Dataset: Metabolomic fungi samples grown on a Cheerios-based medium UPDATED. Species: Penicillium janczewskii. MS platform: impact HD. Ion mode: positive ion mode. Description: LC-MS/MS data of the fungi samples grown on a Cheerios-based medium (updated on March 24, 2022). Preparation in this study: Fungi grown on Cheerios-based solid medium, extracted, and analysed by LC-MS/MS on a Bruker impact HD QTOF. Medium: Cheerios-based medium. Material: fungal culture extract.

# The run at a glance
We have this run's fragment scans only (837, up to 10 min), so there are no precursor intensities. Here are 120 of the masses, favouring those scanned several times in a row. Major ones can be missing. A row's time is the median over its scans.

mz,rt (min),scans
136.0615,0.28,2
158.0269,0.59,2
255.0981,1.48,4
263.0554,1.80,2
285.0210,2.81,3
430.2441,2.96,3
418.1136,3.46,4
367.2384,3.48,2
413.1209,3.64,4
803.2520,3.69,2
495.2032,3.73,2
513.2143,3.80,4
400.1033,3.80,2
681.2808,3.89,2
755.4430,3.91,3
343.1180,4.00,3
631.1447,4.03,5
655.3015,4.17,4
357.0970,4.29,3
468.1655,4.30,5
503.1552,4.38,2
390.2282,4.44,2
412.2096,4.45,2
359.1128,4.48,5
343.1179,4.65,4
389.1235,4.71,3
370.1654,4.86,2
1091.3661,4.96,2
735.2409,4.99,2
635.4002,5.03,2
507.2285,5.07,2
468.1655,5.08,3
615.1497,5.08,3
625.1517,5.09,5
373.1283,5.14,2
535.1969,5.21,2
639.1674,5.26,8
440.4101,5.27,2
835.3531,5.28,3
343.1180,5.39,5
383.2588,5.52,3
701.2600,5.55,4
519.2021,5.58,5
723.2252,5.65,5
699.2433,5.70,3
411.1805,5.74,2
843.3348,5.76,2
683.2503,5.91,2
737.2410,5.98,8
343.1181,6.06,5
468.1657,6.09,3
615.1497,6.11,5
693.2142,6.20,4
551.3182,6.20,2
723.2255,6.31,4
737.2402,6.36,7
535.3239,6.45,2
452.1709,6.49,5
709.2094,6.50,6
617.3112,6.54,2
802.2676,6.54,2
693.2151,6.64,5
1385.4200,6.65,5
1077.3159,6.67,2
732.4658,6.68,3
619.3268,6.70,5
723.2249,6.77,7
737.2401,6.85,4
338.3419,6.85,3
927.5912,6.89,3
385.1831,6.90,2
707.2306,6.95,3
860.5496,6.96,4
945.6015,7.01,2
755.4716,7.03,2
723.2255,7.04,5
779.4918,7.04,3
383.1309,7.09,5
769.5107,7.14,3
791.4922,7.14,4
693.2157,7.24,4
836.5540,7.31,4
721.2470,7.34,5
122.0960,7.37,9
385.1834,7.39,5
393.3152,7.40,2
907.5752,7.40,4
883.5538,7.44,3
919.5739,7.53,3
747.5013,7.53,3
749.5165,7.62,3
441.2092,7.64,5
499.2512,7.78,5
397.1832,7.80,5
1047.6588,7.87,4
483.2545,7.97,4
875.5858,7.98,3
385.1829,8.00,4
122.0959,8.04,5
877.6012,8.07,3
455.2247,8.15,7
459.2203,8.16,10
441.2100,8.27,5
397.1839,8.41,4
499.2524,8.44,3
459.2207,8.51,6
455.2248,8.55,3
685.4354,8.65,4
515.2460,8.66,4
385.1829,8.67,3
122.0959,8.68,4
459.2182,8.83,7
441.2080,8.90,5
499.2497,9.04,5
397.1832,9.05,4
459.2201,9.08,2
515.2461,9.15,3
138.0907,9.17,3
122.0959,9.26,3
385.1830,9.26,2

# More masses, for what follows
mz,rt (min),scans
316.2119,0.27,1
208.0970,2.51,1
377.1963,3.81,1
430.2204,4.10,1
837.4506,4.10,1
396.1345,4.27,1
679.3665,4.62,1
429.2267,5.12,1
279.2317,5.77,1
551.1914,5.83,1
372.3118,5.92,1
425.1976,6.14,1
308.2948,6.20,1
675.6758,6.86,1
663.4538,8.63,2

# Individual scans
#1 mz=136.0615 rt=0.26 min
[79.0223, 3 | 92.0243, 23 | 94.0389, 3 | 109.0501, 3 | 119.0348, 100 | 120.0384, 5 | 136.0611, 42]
[M+H]+, C5H5N5, Nc1ncnc2[nH]cnc12, Adenine [level 2].
Peak assignments:
92.0243 = C4H2N3+ (CH4N2 lost)
94.0389 = C4H4N3+ (CH2N2 lost)
109.0501 = C4H5N4+ (HCN lost)
119.0348 = C5H3N4+ (NH3 lost)
136.0611 = C5H6N5+ precursor

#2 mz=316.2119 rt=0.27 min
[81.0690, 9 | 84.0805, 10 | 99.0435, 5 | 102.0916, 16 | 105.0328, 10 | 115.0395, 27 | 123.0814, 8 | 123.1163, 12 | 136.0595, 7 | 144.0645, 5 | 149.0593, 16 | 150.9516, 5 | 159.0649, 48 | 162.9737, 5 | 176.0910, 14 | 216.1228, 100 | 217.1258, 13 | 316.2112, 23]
Tentatively COC(=O)CCC(=O)OCCN1C(C)(C)CC(O)CC1(C)C or a related isomer (C16H29NO5, [M+H]+).
Ranked candidates for C16H29NO5 [M+H]+:
COC(=O)CCC(=O)OCCN1C(C)(C)CC(O)CC1(C)C, p=0.37
C=C(CC(=O)OC)OOCCN1C(C)(C)CC(O)CC1(C)C, p=0.06
COC(=O)CCC(=O)OCCN1C(C)(C)CCC(O)C1(C)C, p=0.03
none of these, p=0.54
Peak assignments:
81.0690 = C6H9+
84.0805 = C5H10N+
99.0435 = C5H7O2+
102.0916 = C5H12NO+
105.0328 = C7H5O+
115.0395 = C5H7O3+
123.1163 = C9H15+
136.0595 = C4H10NO4+
144.0645 = C6H10NO3+
149.0593 = C9H9O2+
159.0649 = C7H11O4+
176.0910 = C7H14NO4+
216.1228 = C10H18NO4+
316.2112 = C16H30NO5+ precursor

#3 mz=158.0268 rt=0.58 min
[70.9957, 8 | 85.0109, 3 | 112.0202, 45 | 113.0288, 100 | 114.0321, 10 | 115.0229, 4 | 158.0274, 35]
Likely Cc1ncsc1CC(=O)O (C6H7NO2S, [M+H]+).
Ranked candidates for C6H7NO2S [M+H]+:
Cc1ncsc1CC(=O)O, p=0.74
none of these, p=0.26
Peak assignments:
70.9957 = C3H3S+ (C3H5NO2 lost)
158.0274 = C6H8NO2S+ precursor

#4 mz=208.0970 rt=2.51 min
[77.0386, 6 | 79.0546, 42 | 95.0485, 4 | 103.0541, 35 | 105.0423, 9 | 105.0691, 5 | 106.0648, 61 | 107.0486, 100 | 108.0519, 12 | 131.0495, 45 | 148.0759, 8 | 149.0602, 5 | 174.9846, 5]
Likely 3-acetamido-3-phenylpropanoic acid, CC(=O)NC(CC(=O)O)c1ccccc1 (C11H13NO3, [M+H]+).
Ranked candidates for C11H13NO3 [M+H]+:
3-acetamido-3-phenylpropanoic acid, CC(=O)NC(CC(=O)O)c1ccccc1, p=0.75
none of these, p=0.25
Peak assignments:
77.0386 = C6H5+ phenyl
79.0546 = C6H7+ (piece *c1ccccc1)
95.0485 = C6H7O+
103.0541 = C8H7+
105.0691 = C8H9+
106.0648 = C7H8N+
107.0486 = C7H7O+
131.0495 = C9H7O+ (C2H7NO2 lost)
148.0759 = C9H10NO+ (piece *C(NC(C)=O)c1ccccc1)
149.0602 = C9H9O2+ (piece *C(CC(=O)O)c1ccccc1)

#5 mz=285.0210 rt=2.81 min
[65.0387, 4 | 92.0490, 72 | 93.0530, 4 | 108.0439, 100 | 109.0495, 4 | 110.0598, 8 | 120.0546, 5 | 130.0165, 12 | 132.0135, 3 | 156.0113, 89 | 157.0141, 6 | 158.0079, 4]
Sulfachloropyridazine, C10H9ClN4O2S, [M+H]+, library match (level 2). SMILES Nc1ccc(S(=O)(=O)Nc2ccc(Cl)nn2)cc1.
Peak assignments:
65.0387 = C5H5+
92.0490 = C6H6N+ (piece *c1ccc(N)cc1)
108.0439 = C6H6NO+
110.0598 = C6H8NO+
120.0546 = C6H6N3+
130.0165 = C4H5ClN3+ (piece *Nc1ccc(Cl)nn1)
156.0113 = C6H6NO2S+ (piece *S(=O)(=O)c1ccc(N)cc1)

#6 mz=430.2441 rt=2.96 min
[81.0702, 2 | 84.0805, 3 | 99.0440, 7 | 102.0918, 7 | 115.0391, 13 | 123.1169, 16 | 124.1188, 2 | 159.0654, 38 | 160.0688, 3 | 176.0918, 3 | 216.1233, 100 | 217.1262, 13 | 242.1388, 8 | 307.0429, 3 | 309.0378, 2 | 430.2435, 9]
Likely COC(=O)CCC(=O)OCCN1C(C)(C)CC(OC(=O)CCC(=O)OC)CC1(C)C (C21H35NO8, [M+H]+).
Ranked candidates for C21H35NO8 [M+H]+:
COC(=O)CCC(=O)OCCN1C(C)(C)CC(OC(=O)CCC(=O)OC)CC1(C)C, p=0.78
none of these, p=0.22
Peak assignments:
99.0440 = C5H7O2+
102.0918 = C5H12NO+
115.0391 = C5H7O3+ (piece *C(=O)CCC(=O)OC)
123.1169 = C9H15+
159.0654 = C7H11O4+ (piece *CCOC(=O)CCC(=O)OC)
216.1233 = C10H18NO4+
242.1388 = C12H20NO4+
430.2435 = C21H36NO8+ precursor

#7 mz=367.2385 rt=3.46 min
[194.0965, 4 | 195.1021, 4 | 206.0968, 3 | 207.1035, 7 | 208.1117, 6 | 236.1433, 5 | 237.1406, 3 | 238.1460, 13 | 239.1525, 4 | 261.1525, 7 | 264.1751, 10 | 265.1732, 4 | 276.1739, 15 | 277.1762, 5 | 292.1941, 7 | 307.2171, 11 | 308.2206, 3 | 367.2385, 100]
Level 2: Fumigaclavine C | C23H30N2O2 | [M+H]+ | C=CC(C)(C)c1[nH]c2cccc3c2c1CC1C3C(OC(C)=O)C(C)CN1C A positional isomer or stereoisomer could give the same spectrum.
Peak assignments:
194.0965 = C14H12N+
206.0968 = C15H12N+
207.1035 = C15H13N+•
208.1117 = C15H14N+
236.1433 = C17H18N+
238.1460 = C16H18N2+•
264.1751 = C19H22N+
276.1739 = C20H22N+ (C3H9NO2 lost)
292.1941 = C20H24N2+•
307.2171 = C21H27N2+ (piece *C1C(C)CN(C)C2Cc3c(C(C)(C)C=C)[nH]c4cccc(c34)C12)
367.2385 = C23H31N2O2+ precursor

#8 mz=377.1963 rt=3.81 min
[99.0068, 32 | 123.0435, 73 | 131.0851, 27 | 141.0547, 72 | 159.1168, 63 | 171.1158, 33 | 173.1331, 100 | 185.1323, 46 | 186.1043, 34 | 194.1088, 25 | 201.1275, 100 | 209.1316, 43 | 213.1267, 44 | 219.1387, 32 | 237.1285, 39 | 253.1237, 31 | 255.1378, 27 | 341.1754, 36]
[M+H]+ of 8-hydroxy-2,7,7,11,15-pentamethyl-5,12,16-trioxapentacyclo[9.8.0.0,.0,.0,]nonadec-13(18)-ene-3,17-dione (C21H28O6); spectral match. O1C2C(=O)C3(C)C4CC5=C(CC(C)OC5=O)OC4(C)CCC3(O)C(C)(C)C12.
Peak assignments:
99.0068 = C4H3O3+
131.0851 = C10H11+
141.0547 = C7H9O3+
159.1168 = C12H15+
171.1158 = C13H15+
173.1331 = C13H17+
185.1323 = C14H17+
186.1043 = C13H14O+•
201.1275 = C14H17O+
209.1316 = C16H17+
213.1267 = C15H17O+
255.1378 = C17H19O2+
341.1754 = C21H25O4+ (2 H2O lost)

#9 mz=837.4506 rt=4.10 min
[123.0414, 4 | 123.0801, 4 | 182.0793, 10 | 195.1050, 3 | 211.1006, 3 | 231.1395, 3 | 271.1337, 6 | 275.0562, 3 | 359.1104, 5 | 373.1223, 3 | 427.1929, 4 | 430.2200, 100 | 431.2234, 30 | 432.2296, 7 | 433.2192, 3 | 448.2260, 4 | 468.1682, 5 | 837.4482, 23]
[2M+Na]+ of C22H33NO6: Berkedrimane B, CC(=O)NC(C(=O)OC1CCC(C)(C)C2CC=C3C(=O)OCC3(O)C12C)C(C)C, or an isomer much like it. Another ion of the same compound would help confirm this.
Peak assignments:
123.0801 = C8H11O+
182.0793 = C7H13NNaO3+
837.4482 = C44H66N2NaO12+ precursor

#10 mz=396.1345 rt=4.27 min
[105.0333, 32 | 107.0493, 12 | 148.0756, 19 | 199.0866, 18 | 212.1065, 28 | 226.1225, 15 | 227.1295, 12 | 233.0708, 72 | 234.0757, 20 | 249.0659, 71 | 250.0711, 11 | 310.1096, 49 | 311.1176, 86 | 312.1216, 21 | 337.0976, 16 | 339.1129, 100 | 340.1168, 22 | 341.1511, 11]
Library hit: 6'-methyl-3-phenylspiro[oxirane-2,7'-quinazolino[3,2-a][1,4]benzodiazepine]-5',13'-dione; C24H17N3O3; [M+H]+; CN1C(=O)c2ccccc2-n2c(nc3ccccc3c2=O)C12OC2c1ccccc1.
Peak assignments:
105.0333 = C7H5O+ benzoyl
107.0493 = C7H7O+
148.0756 = C9H10NO+
233.0708 = C15H9N2O+
249.0659 = C15H9N2O2+
310.1096 = C21H14N2O+•
311.1176 = C21H15N2O+ (C3H3NO2 lost)
337.0976 = C22H13N2O2+ (C2H5NO lost)
339.1129 = C22H15N2O2+ (C2H3NO lost)

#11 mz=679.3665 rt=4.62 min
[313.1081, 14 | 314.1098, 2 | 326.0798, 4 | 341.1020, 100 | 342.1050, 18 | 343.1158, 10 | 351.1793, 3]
Tentatively CCCCCCCCCCC(C(=O)O)C1(C(=O)O)CCC(=O)O1 or a related isomer (C17H28O6, [2M+Na]+). Another ion of the same compound would help confirm this.
Peak assignments:
341.1020 = C19H17O6+

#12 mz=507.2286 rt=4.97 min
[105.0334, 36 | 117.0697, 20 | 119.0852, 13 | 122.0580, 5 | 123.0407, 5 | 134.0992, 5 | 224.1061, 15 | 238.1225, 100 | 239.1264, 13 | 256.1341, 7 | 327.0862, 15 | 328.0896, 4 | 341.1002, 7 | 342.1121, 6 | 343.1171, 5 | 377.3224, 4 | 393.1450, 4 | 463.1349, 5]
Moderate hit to Asperphenamate, O=C(NC(COC(=O)C(Cc1ccccc1)NC(=O)c1ccccc1)Cc1ccccc1)c1ccccc1; C32H30N2O4 as [M+H]+. The formula is firmer than the structure.
Peak assignments:
105.0334 = C7H5O+
117.0697 = C9H9+
224.1061 = C15H14NO+
238.1225 = C16H16NO+

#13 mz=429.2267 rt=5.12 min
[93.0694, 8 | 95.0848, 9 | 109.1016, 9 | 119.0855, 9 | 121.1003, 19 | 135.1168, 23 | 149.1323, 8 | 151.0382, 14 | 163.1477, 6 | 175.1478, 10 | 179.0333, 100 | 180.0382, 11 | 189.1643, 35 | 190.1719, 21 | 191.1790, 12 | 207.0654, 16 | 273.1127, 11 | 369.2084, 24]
C25H32O6, [M+H]+: CC(=O)OC1CCC2(C)C(CCC(C)C23Cc2c(O)cc4c(c2O3)COC4=O)C1(C)C or an isomer (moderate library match).
Peak assignments:
93.0694 = C7H9+
95.0848 = C7H11+
109.1016 = C8H13+
119.0855 = C9H11+
121.1003 = C9H13+
135.1168 = C10H15+
149.1323 = C11H17+
151.0382 = C8H7O3+
163.1477 = C12H19+
175.1478 = C13H19+
179.0333 = C9H7O4+
189.1643 = C14H21+
190.1719 = C14H22+•
191.1790 = C14H23+
207.0654 = C11H11O4+
273.1127 = C16H17O4+

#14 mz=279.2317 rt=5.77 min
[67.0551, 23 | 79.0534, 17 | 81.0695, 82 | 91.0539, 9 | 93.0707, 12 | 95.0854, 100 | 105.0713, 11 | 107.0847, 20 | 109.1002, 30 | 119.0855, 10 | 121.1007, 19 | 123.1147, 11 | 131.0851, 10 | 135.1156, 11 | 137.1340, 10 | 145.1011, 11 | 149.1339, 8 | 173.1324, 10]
Likely the lipid FA 18:3 (C18H30O2, [M+H]+).
Peak assignments:
79.0534 = C6H7+
81.0695 = C6H9+
91.0539 = C7H7+
95.0854 = C7H11+
107.0847 = C8H11+
109.1002 = C8H13+
119.0855 = C9H11+
121.1007 = C9H13+
131.0851 = C10H11+
135.1156 = C10H15+
145.1011 = C11H13+

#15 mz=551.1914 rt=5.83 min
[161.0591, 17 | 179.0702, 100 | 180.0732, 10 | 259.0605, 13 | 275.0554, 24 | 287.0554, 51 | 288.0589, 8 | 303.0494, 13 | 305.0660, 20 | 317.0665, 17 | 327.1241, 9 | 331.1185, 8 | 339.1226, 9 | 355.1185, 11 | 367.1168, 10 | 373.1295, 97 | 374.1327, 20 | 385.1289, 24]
Tentatively Erabulenol B, COc1c(O)c2c3c(c1O)C(=O)C1(O)C(=C3C(C)=C(Cc3c(O)c(C)cc(C(C)=O)c3O)C2=O)OC(C)C1(C)C or a related isomer (C30H30O10, [M+H]+).
Ranked candidates for C30H30O10 [M+H]+:
Erabulenol B, COc1c(O)c2c3c(c1O)C(=O)C1(O)C(=C3C(C)=C(Cc3c(O)c(C)cc(C(C)=O)c3O)C2=O)OC(C)C1(C)C, p=0.39
none of these, p=0.61
Peak assignments:
161.0591 = C10H9O2+
179.0702 = C10H11O3+
259.0605 = C14H11O5+
275.0554 = C14H11O6+
287.0554 = C15H11O6+
303.0494 = C15H11O7+
305.0660 = C15H13O7+
317.0665 = C16H13O7+
331.1185 = C18H19O6+
339.1226 = C20H19O5+
355.1185 = C20H19O6+
367.1168 = C21H19O6+
385.1289 = C21H21O7+

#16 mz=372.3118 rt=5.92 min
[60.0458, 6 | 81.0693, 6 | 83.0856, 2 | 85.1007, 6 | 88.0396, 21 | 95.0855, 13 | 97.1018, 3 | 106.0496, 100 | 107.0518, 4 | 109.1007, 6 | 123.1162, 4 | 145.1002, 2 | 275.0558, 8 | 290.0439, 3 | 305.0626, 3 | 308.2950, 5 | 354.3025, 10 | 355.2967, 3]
[M+H]+, C21H41NO4, CCCCCCCCCCCCCCCCCC(=O)NC(CO)C(=O)O, Ser-C18:0 [level 2] Branching and double-bond position are not determined by this spectrum.
Peak assignments:
81.0693 = C6H9+
83.0856 = C6H11+
85.1007 = C6H13+
88.0396 = C3H6NO2+
95.0855 = C7H11+
97.1018 = C7H13+
106.0496 = C3H8NO3+
109.1007 = C8H13+
123.1162 = C9H15+
308.2950 = C20H38NO+ (CH2O2 + H2O lost)

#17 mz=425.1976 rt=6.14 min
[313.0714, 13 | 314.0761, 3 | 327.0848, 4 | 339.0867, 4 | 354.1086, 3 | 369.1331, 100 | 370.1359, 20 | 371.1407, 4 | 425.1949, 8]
Likely beta-Mangostin, COc1cc2oc3cc(O)c(OC)c(CC=C(C)C)c3c(=O)c2c(O)c1CC=C(C)C or a close isomer (C25H28O6, [M+H]+). Class: Benzopyrans.
Ranked candidates for C25H28O6 [M+H]+:
beta-Mangostin, COc1cc2oc3cc(O)c(OC)c(CC=C(C)C)c3c(=O)c2c(O)c1CC=C(C)C, p=0.19
Cowaxanthone B, COc1cc2oc3cc(O)c(CC=C(C)C)c(O)c3c(=O)c2c(CC=C(C)C)c1OC, p=0.05
none of these, p=0.76
Peak assignments:
313.0714 = C17H13O6+
339.0867 = C19H15O6+ (C6H14 lost)
369.1331 = C21H21O6+ (C4H8 lost)
425.1949 = C25H29O6+ precursor

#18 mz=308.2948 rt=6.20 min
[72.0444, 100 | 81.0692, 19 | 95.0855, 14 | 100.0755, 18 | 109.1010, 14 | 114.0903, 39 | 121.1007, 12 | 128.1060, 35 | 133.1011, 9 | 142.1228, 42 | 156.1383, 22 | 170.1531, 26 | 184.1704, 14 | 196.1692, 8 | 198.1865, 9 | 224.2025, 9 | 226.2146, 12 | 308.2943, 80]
Tentatively the lipid FA 18:2 amide of dimethylamine (C20H37NO, [M+H]+).
Peak assignments:
72.0444 = C3H6NO+
81.0692 = C6H9+
95.0855 = C7H11+
100.0755 = C5H10NO+
109.1010 = C8H13+
114.0903 = C6H12NO+
121.1007 = C9H13+
128.1060 = C7H14NO+
133.1011 = C10H13+
142.1228 = C8H16NO+
156.1383 = C9H18NO+
170.1531 = C10H20NO+
196.1692 = C12H22NO+
308.2943 = C20H38NO+ precursor

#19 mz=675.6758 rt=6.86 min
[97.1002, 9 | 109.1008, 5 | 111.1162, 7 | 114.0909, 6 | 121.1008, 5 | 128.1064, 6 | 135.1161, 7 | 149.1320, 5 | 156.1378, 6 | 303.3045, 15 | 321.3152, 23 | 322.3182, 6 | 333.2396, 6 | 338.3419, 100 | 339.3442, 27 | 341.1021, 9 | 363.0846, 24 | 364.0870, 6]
Tentatively the lipid FA 22:1 amide (C22H43NO, [2M+H]+). Another ion of the same compound would help confirm this.
Peak assignments:
97.1002 = C7H13+
109.1008 = C8H13+
111.1162 = C8H15+
114.0909 = C6H12NO+
121.1008 = C9H13+
128.1064 = C7H14NO+
135.1161 = C10H15+
149.1320 = C11H17+
156.1378 = C9H18NO+
303.3045 = C22H39+
321.3152 = C22H41O+
338.3419 = C22H44NO+

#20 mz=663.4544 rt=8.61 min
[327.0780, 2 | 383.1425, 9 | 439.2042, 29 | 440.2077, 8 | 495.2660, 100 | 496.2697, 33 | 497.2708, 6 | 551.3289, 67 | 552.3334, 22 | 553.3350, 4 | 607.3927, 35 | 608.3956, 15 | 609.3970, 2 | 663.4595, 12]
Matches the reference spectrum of Tris(2,4-di-tert-butylphenyl)phosphate. Formula C42H63O4P, ion [M+H]+, structure CC(C)(C)c1ccc(OP(=O)(Oc2ccc(C(C)(C)C)cc2C(C)(C)C)Oc2ccc(C(C)(C)C)cc2C(C)(C)C)c(C(C)(C)C)c1.
Peak assignments:
327.0780 = C18H16O4P+
439.2042 = C26H32O4P+
495.2660 = C30H40O4P+
551.3289 = C34H48O4P+
607.3927 = C38H56O4P+ (C4H8 lost)
663.4595 = C42H64O4P+ precursor

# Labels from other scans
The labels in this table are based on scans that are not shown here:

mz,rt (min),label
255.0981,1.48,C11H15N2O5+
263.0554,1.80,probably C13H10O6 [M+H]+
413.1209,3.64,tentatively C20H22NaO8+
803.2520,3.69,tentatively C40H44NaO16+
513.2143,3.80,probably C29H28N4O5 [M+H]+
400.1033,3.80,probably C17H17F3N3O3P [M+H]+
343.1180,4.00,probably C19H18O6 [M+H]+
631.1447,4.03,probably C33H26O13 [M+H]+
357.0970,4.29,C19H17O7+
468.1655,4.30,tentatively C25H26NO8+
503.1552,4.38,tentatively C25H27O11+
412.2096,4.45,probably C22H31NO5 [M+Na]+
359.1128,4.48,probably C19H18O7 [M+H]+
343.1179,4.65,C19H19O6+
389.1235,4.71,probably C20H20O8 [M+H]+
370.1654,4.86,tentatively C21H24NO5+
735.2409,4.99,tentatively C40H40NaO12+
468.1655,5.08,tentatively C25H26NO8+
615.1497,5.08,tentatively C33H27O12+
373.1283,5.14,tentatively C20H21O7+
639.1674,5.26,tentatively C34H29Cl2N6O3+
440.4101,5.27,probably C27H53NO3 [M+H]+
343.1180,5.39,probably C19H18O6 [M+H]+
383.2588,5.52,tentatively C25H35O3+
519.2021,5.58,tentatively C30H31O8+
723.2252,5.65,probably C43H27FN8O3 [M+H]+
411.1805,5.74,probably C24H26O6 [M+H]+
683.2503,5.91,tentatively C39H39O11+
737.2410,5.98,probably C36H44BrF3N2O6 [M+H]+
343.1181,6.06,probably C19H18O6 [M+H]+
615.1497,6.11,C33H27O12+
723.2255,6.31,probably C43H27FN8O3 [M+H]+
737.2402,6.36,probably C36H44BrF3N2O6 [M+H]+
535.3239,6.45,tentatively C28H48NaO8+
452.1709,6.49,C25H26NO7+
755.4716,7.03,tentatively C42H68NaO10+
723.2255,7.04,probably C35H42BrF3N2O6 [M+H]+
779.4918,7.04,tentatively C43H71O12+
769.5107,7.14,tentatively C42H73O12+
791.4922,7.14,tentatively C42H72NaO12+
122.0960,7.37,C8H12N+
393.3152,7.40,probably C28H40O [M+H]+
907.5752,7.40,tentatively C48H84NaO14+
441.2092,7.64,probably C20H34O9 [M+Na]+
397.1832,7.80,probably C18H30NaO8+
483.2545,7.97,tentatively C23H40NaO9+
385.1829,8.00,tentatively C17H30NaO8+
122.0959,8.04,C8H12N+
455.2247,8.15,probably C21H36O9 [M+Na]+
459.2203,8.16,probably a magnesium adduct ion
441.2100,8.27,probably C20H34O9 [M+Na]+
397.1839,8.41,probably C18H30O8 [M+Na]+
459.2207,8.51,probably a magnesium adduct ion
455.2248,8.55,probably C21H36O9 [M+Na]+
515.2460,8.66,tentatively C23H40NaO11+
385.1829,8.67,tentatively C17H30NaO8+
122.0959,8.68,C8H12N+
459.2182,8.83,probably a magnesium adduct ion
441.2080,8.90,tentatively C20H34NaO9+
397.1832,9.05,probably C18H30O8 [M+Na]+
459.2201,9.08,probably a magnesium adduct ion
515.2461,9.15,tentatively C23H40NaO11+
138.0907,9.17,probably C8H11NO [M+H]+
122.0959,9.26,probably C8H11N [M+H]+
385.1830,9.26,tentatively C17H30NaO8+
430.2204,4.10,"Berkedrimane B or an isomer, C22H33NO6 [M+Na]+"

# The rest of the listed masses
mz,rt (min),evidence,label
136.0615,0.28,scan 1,"putatively Adenine, C5H5N5 [M+H]+"
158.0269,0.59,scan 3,"likely Cc1ncsc1CC(=O)O, C6H7NO2S [M+H]+"
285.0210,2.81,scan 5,"putatively Sulfachloropyridazine, C10H9ClN4O2S [M+H]+, often an added standard"
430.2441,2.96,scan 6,"likely COC(=O)CCC(=O)OCCN1C(C)(C)CC(OC(=O)CCC(=O)OC)CC1(C)C, C21H35NO8 [M+H]+, usually a lab contaminant"
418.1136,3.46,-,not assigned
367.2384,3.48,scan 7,"putatively Fumigaclavine C, C23H30N2O2 [M+H]+"
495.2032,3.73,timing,probably [M+H-H2O]+ of the molecule that gives 513.2143 (C29H28N4O5)
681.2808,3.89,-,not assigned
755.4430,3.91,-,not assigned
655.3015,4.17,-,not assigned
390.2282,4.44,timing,probably [M+H]+ of the molecule that gives 412.2096 (C22H31NO5)
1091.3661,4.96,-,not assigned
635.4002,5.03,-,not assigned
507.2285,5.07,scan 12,"tentatively Asperphenamate or an isomer, C32H30N2O4 [M+H]+"
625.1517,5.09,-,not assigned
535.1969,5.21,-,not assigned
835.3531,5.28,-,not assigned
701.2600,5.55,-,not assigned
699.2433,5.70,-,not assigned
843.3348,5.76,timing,probably [2M+Na]+ of the molecule that gives 411.1805 (C24H26O6)
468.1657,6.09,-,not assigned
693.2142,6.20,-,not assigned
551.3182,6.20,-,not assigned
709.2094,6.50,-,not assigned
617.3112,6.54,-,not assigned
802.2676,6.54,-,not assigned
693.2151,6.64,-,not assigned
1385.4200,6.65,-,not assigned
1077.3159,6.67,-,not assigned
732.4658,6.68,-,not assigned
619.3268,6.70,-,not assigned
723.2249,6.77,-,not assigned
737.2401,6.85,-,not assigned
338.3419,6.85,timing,"probably [M+H]+ of the molecule that gives 675.6758 (tentatively FA 22:1 amide), usually a lab contaminant"
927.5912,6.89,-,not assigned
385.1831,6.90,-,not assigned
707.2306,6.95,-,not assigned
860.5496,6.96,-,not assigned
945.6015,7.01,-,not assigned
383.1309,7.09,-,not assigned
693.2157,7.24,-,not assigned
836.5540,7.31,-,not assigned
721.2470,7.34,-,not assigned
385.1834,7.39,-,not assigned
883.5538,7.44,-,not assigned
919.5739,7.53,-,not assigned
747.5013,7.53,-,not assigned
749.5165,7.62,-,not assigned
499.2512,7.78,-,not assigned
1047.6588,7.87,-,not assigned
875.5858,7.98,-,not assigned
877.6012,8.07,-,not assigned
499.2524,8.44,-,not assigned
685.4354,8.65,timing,"probably [M+Na]+ of the molecule that gives 663.4538 (putatively Tris(2,4-di-tert-butylphenyl)phosphate), usually a lab contaminant"
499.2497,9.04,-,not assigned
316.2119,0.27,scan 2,"tentatively COC(=O)CCC(=O)OCCN1C(C)(C)CC(O)CC1(C)C or an isomer, C16H29NO5 [M+H]+, usually a lab contaminant"
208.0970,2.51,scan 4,"likely 3-acetamido-3-phenylpropanoic acid, C11H13NO3 [M+H]+"
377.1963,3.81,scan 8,"putatively 8-hydroxy-2,7,7,11,15-pentamethyl-5,12,16-trioxapentacyclo[9.8.0.0,.0,.0,]nonadec-13(18)-ene-3,17-dione, C21H28O6 [M+H]+"
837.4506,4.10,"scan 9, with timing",probably [2M+Na]+ of the molecule that gives 430.2204 (Berkedrimane B or an isomer)
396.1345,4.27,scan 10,"putatively 6'-methyl-3-phenylspiro[oxirane-2,7'-quinazolino[3,2-a][1,4]benzodiazepine]-5',13'-dione, C24H17N3O3 [M+H]+"
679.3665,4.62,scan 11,"tentatively CCCCCCCCCCC(C(=O)O)C1(C(=O)O)CCC(=O)O1 or an isomer, C17H28O6 [2M+Na]+"
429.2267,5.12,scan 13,"tentatively CC(=O)OC1CCC2(C)C(CCC(C)C23Cc2c(O)cc4c(c2O3)COC4=O)C1(C)C or an isomer, C25H32O6 [M+H]+"
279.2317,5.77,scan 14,"likely FA 18:3, C18H30O2 [M+H]+"
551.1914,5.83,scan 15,"tentatively Erabulenol B or an isomer, C30H30O10 [M+H]+"
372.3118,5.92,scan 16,"putatively Ser-C18:0 or an isomer, C21H41NO4 [M+H]+"
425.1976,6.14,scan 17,"likely beta-Mangostin or an isomer, C25H28O6 [M+H]+"
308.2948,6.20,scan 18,"tentatively FA 18:2 amide of dimethylamine, C20H37NO [M+H]+"
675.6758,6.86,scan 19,"tentatively FA 22:1 amide, C22H43NO [2M+H]+, usually a lab contaminant"
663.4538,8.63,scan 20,"putatively Tris(2,4-di-tert-butylphenyl)phosphate, C42H63O4P [M+H]+, usually a lab contaminant"

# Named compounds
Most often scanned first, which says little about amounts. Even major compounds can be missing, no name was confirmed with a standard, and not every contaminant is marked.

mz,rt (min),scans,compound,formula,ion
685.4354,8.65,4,"putatively Tris(2,4-di-tert-butylphenyl)phosphate, usually a lab contaminant",C42H63O4P,probably [M+Na]+
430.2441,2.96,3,"likely COC(=O)CCC(=O)OCCN1C(C)(C)CC(OC(=O)CCC(=O)OC)CC1(C)C, usually a lab contaminant",C21H35NO8,[M+H]+
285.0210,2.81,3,"putatively Sulfachloropyridazine, often an added standard",C10H9ClN4O2S,[M+H]+
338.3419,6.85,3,"tentatively FA 22:1 amide, usually a lab contaminant",C22H43NO,probably [M+H]+
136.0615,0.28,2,putatively Adenine,C5H5N5,[M+H]+
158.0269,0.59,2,likely Cc1ncsc1CC(=O)O,C6H7NO2S,[M+H]+
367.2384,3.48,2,putatively Fumigaclavine C,C23H30N2O2,[M+H]+
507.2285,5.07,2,tentatively Asperphenamate or an isomer,C32H30N2O4,[M+H]+
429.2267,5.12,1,tentatively CC(=O)OC1CCC2(C)C(CCC(C)C23Cc2c(O)cc4c(c2O3)COC4=O)C1(C)C or an isomer,C25H32O6,[M+H]+
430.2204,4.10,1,Berkedrimane B or an isomer,C22H33NO6,[M+Na]+
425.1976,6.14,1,likely beta-Mangostin or an isomer,C25H28O6,[M+H]+
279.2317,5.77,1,likely FA 18:3,C18H30O2,[M+H]+
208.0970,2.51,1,likely 3-acetamido-3-phenylpropanoic acid,C11H13NO3,[M+H]+
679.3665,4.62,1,tentatively CCCCCCCCCCC(C(=O)O)C1(C(=O)O)CCC(=O)O1 or an isomer,C17H28O6,[2M+Na]+
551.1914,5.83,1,tentatively Erabulenol B or an isomer,C30H30O10,[M+H]+
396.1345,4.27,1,"putatively 6'-methyl-3-phenylspiro[oxirane-2,7'-quinazolino[3,2-a][1,4]benzodiazepine]-5',13'-dione",C24H17N3O3,[M+H]+
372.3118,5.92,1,putatively Ser-C18:0 or an isomer,C21H41NO4,[M+H]+
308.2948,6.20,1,tentatively FA 18:2 amide of dimethylamine,C20H37NO,[M+H]+
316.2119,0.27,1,"tentatively COC(=O)CCC(=O)OCCN1C(C)(C)CC(O)CC1(C)C or an isomer, usually a lab contaminant",C16H29NO5,[M+H]+
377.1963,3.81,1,"putatively 8-hydroxy-2,7,7,11,15-pentamethyl-5,12,16-trioxapentacyclo[9.8.0.0,.0,.0,]nonadec-13(18)-ene-3,17-dione",C21H28O6,[M+H]+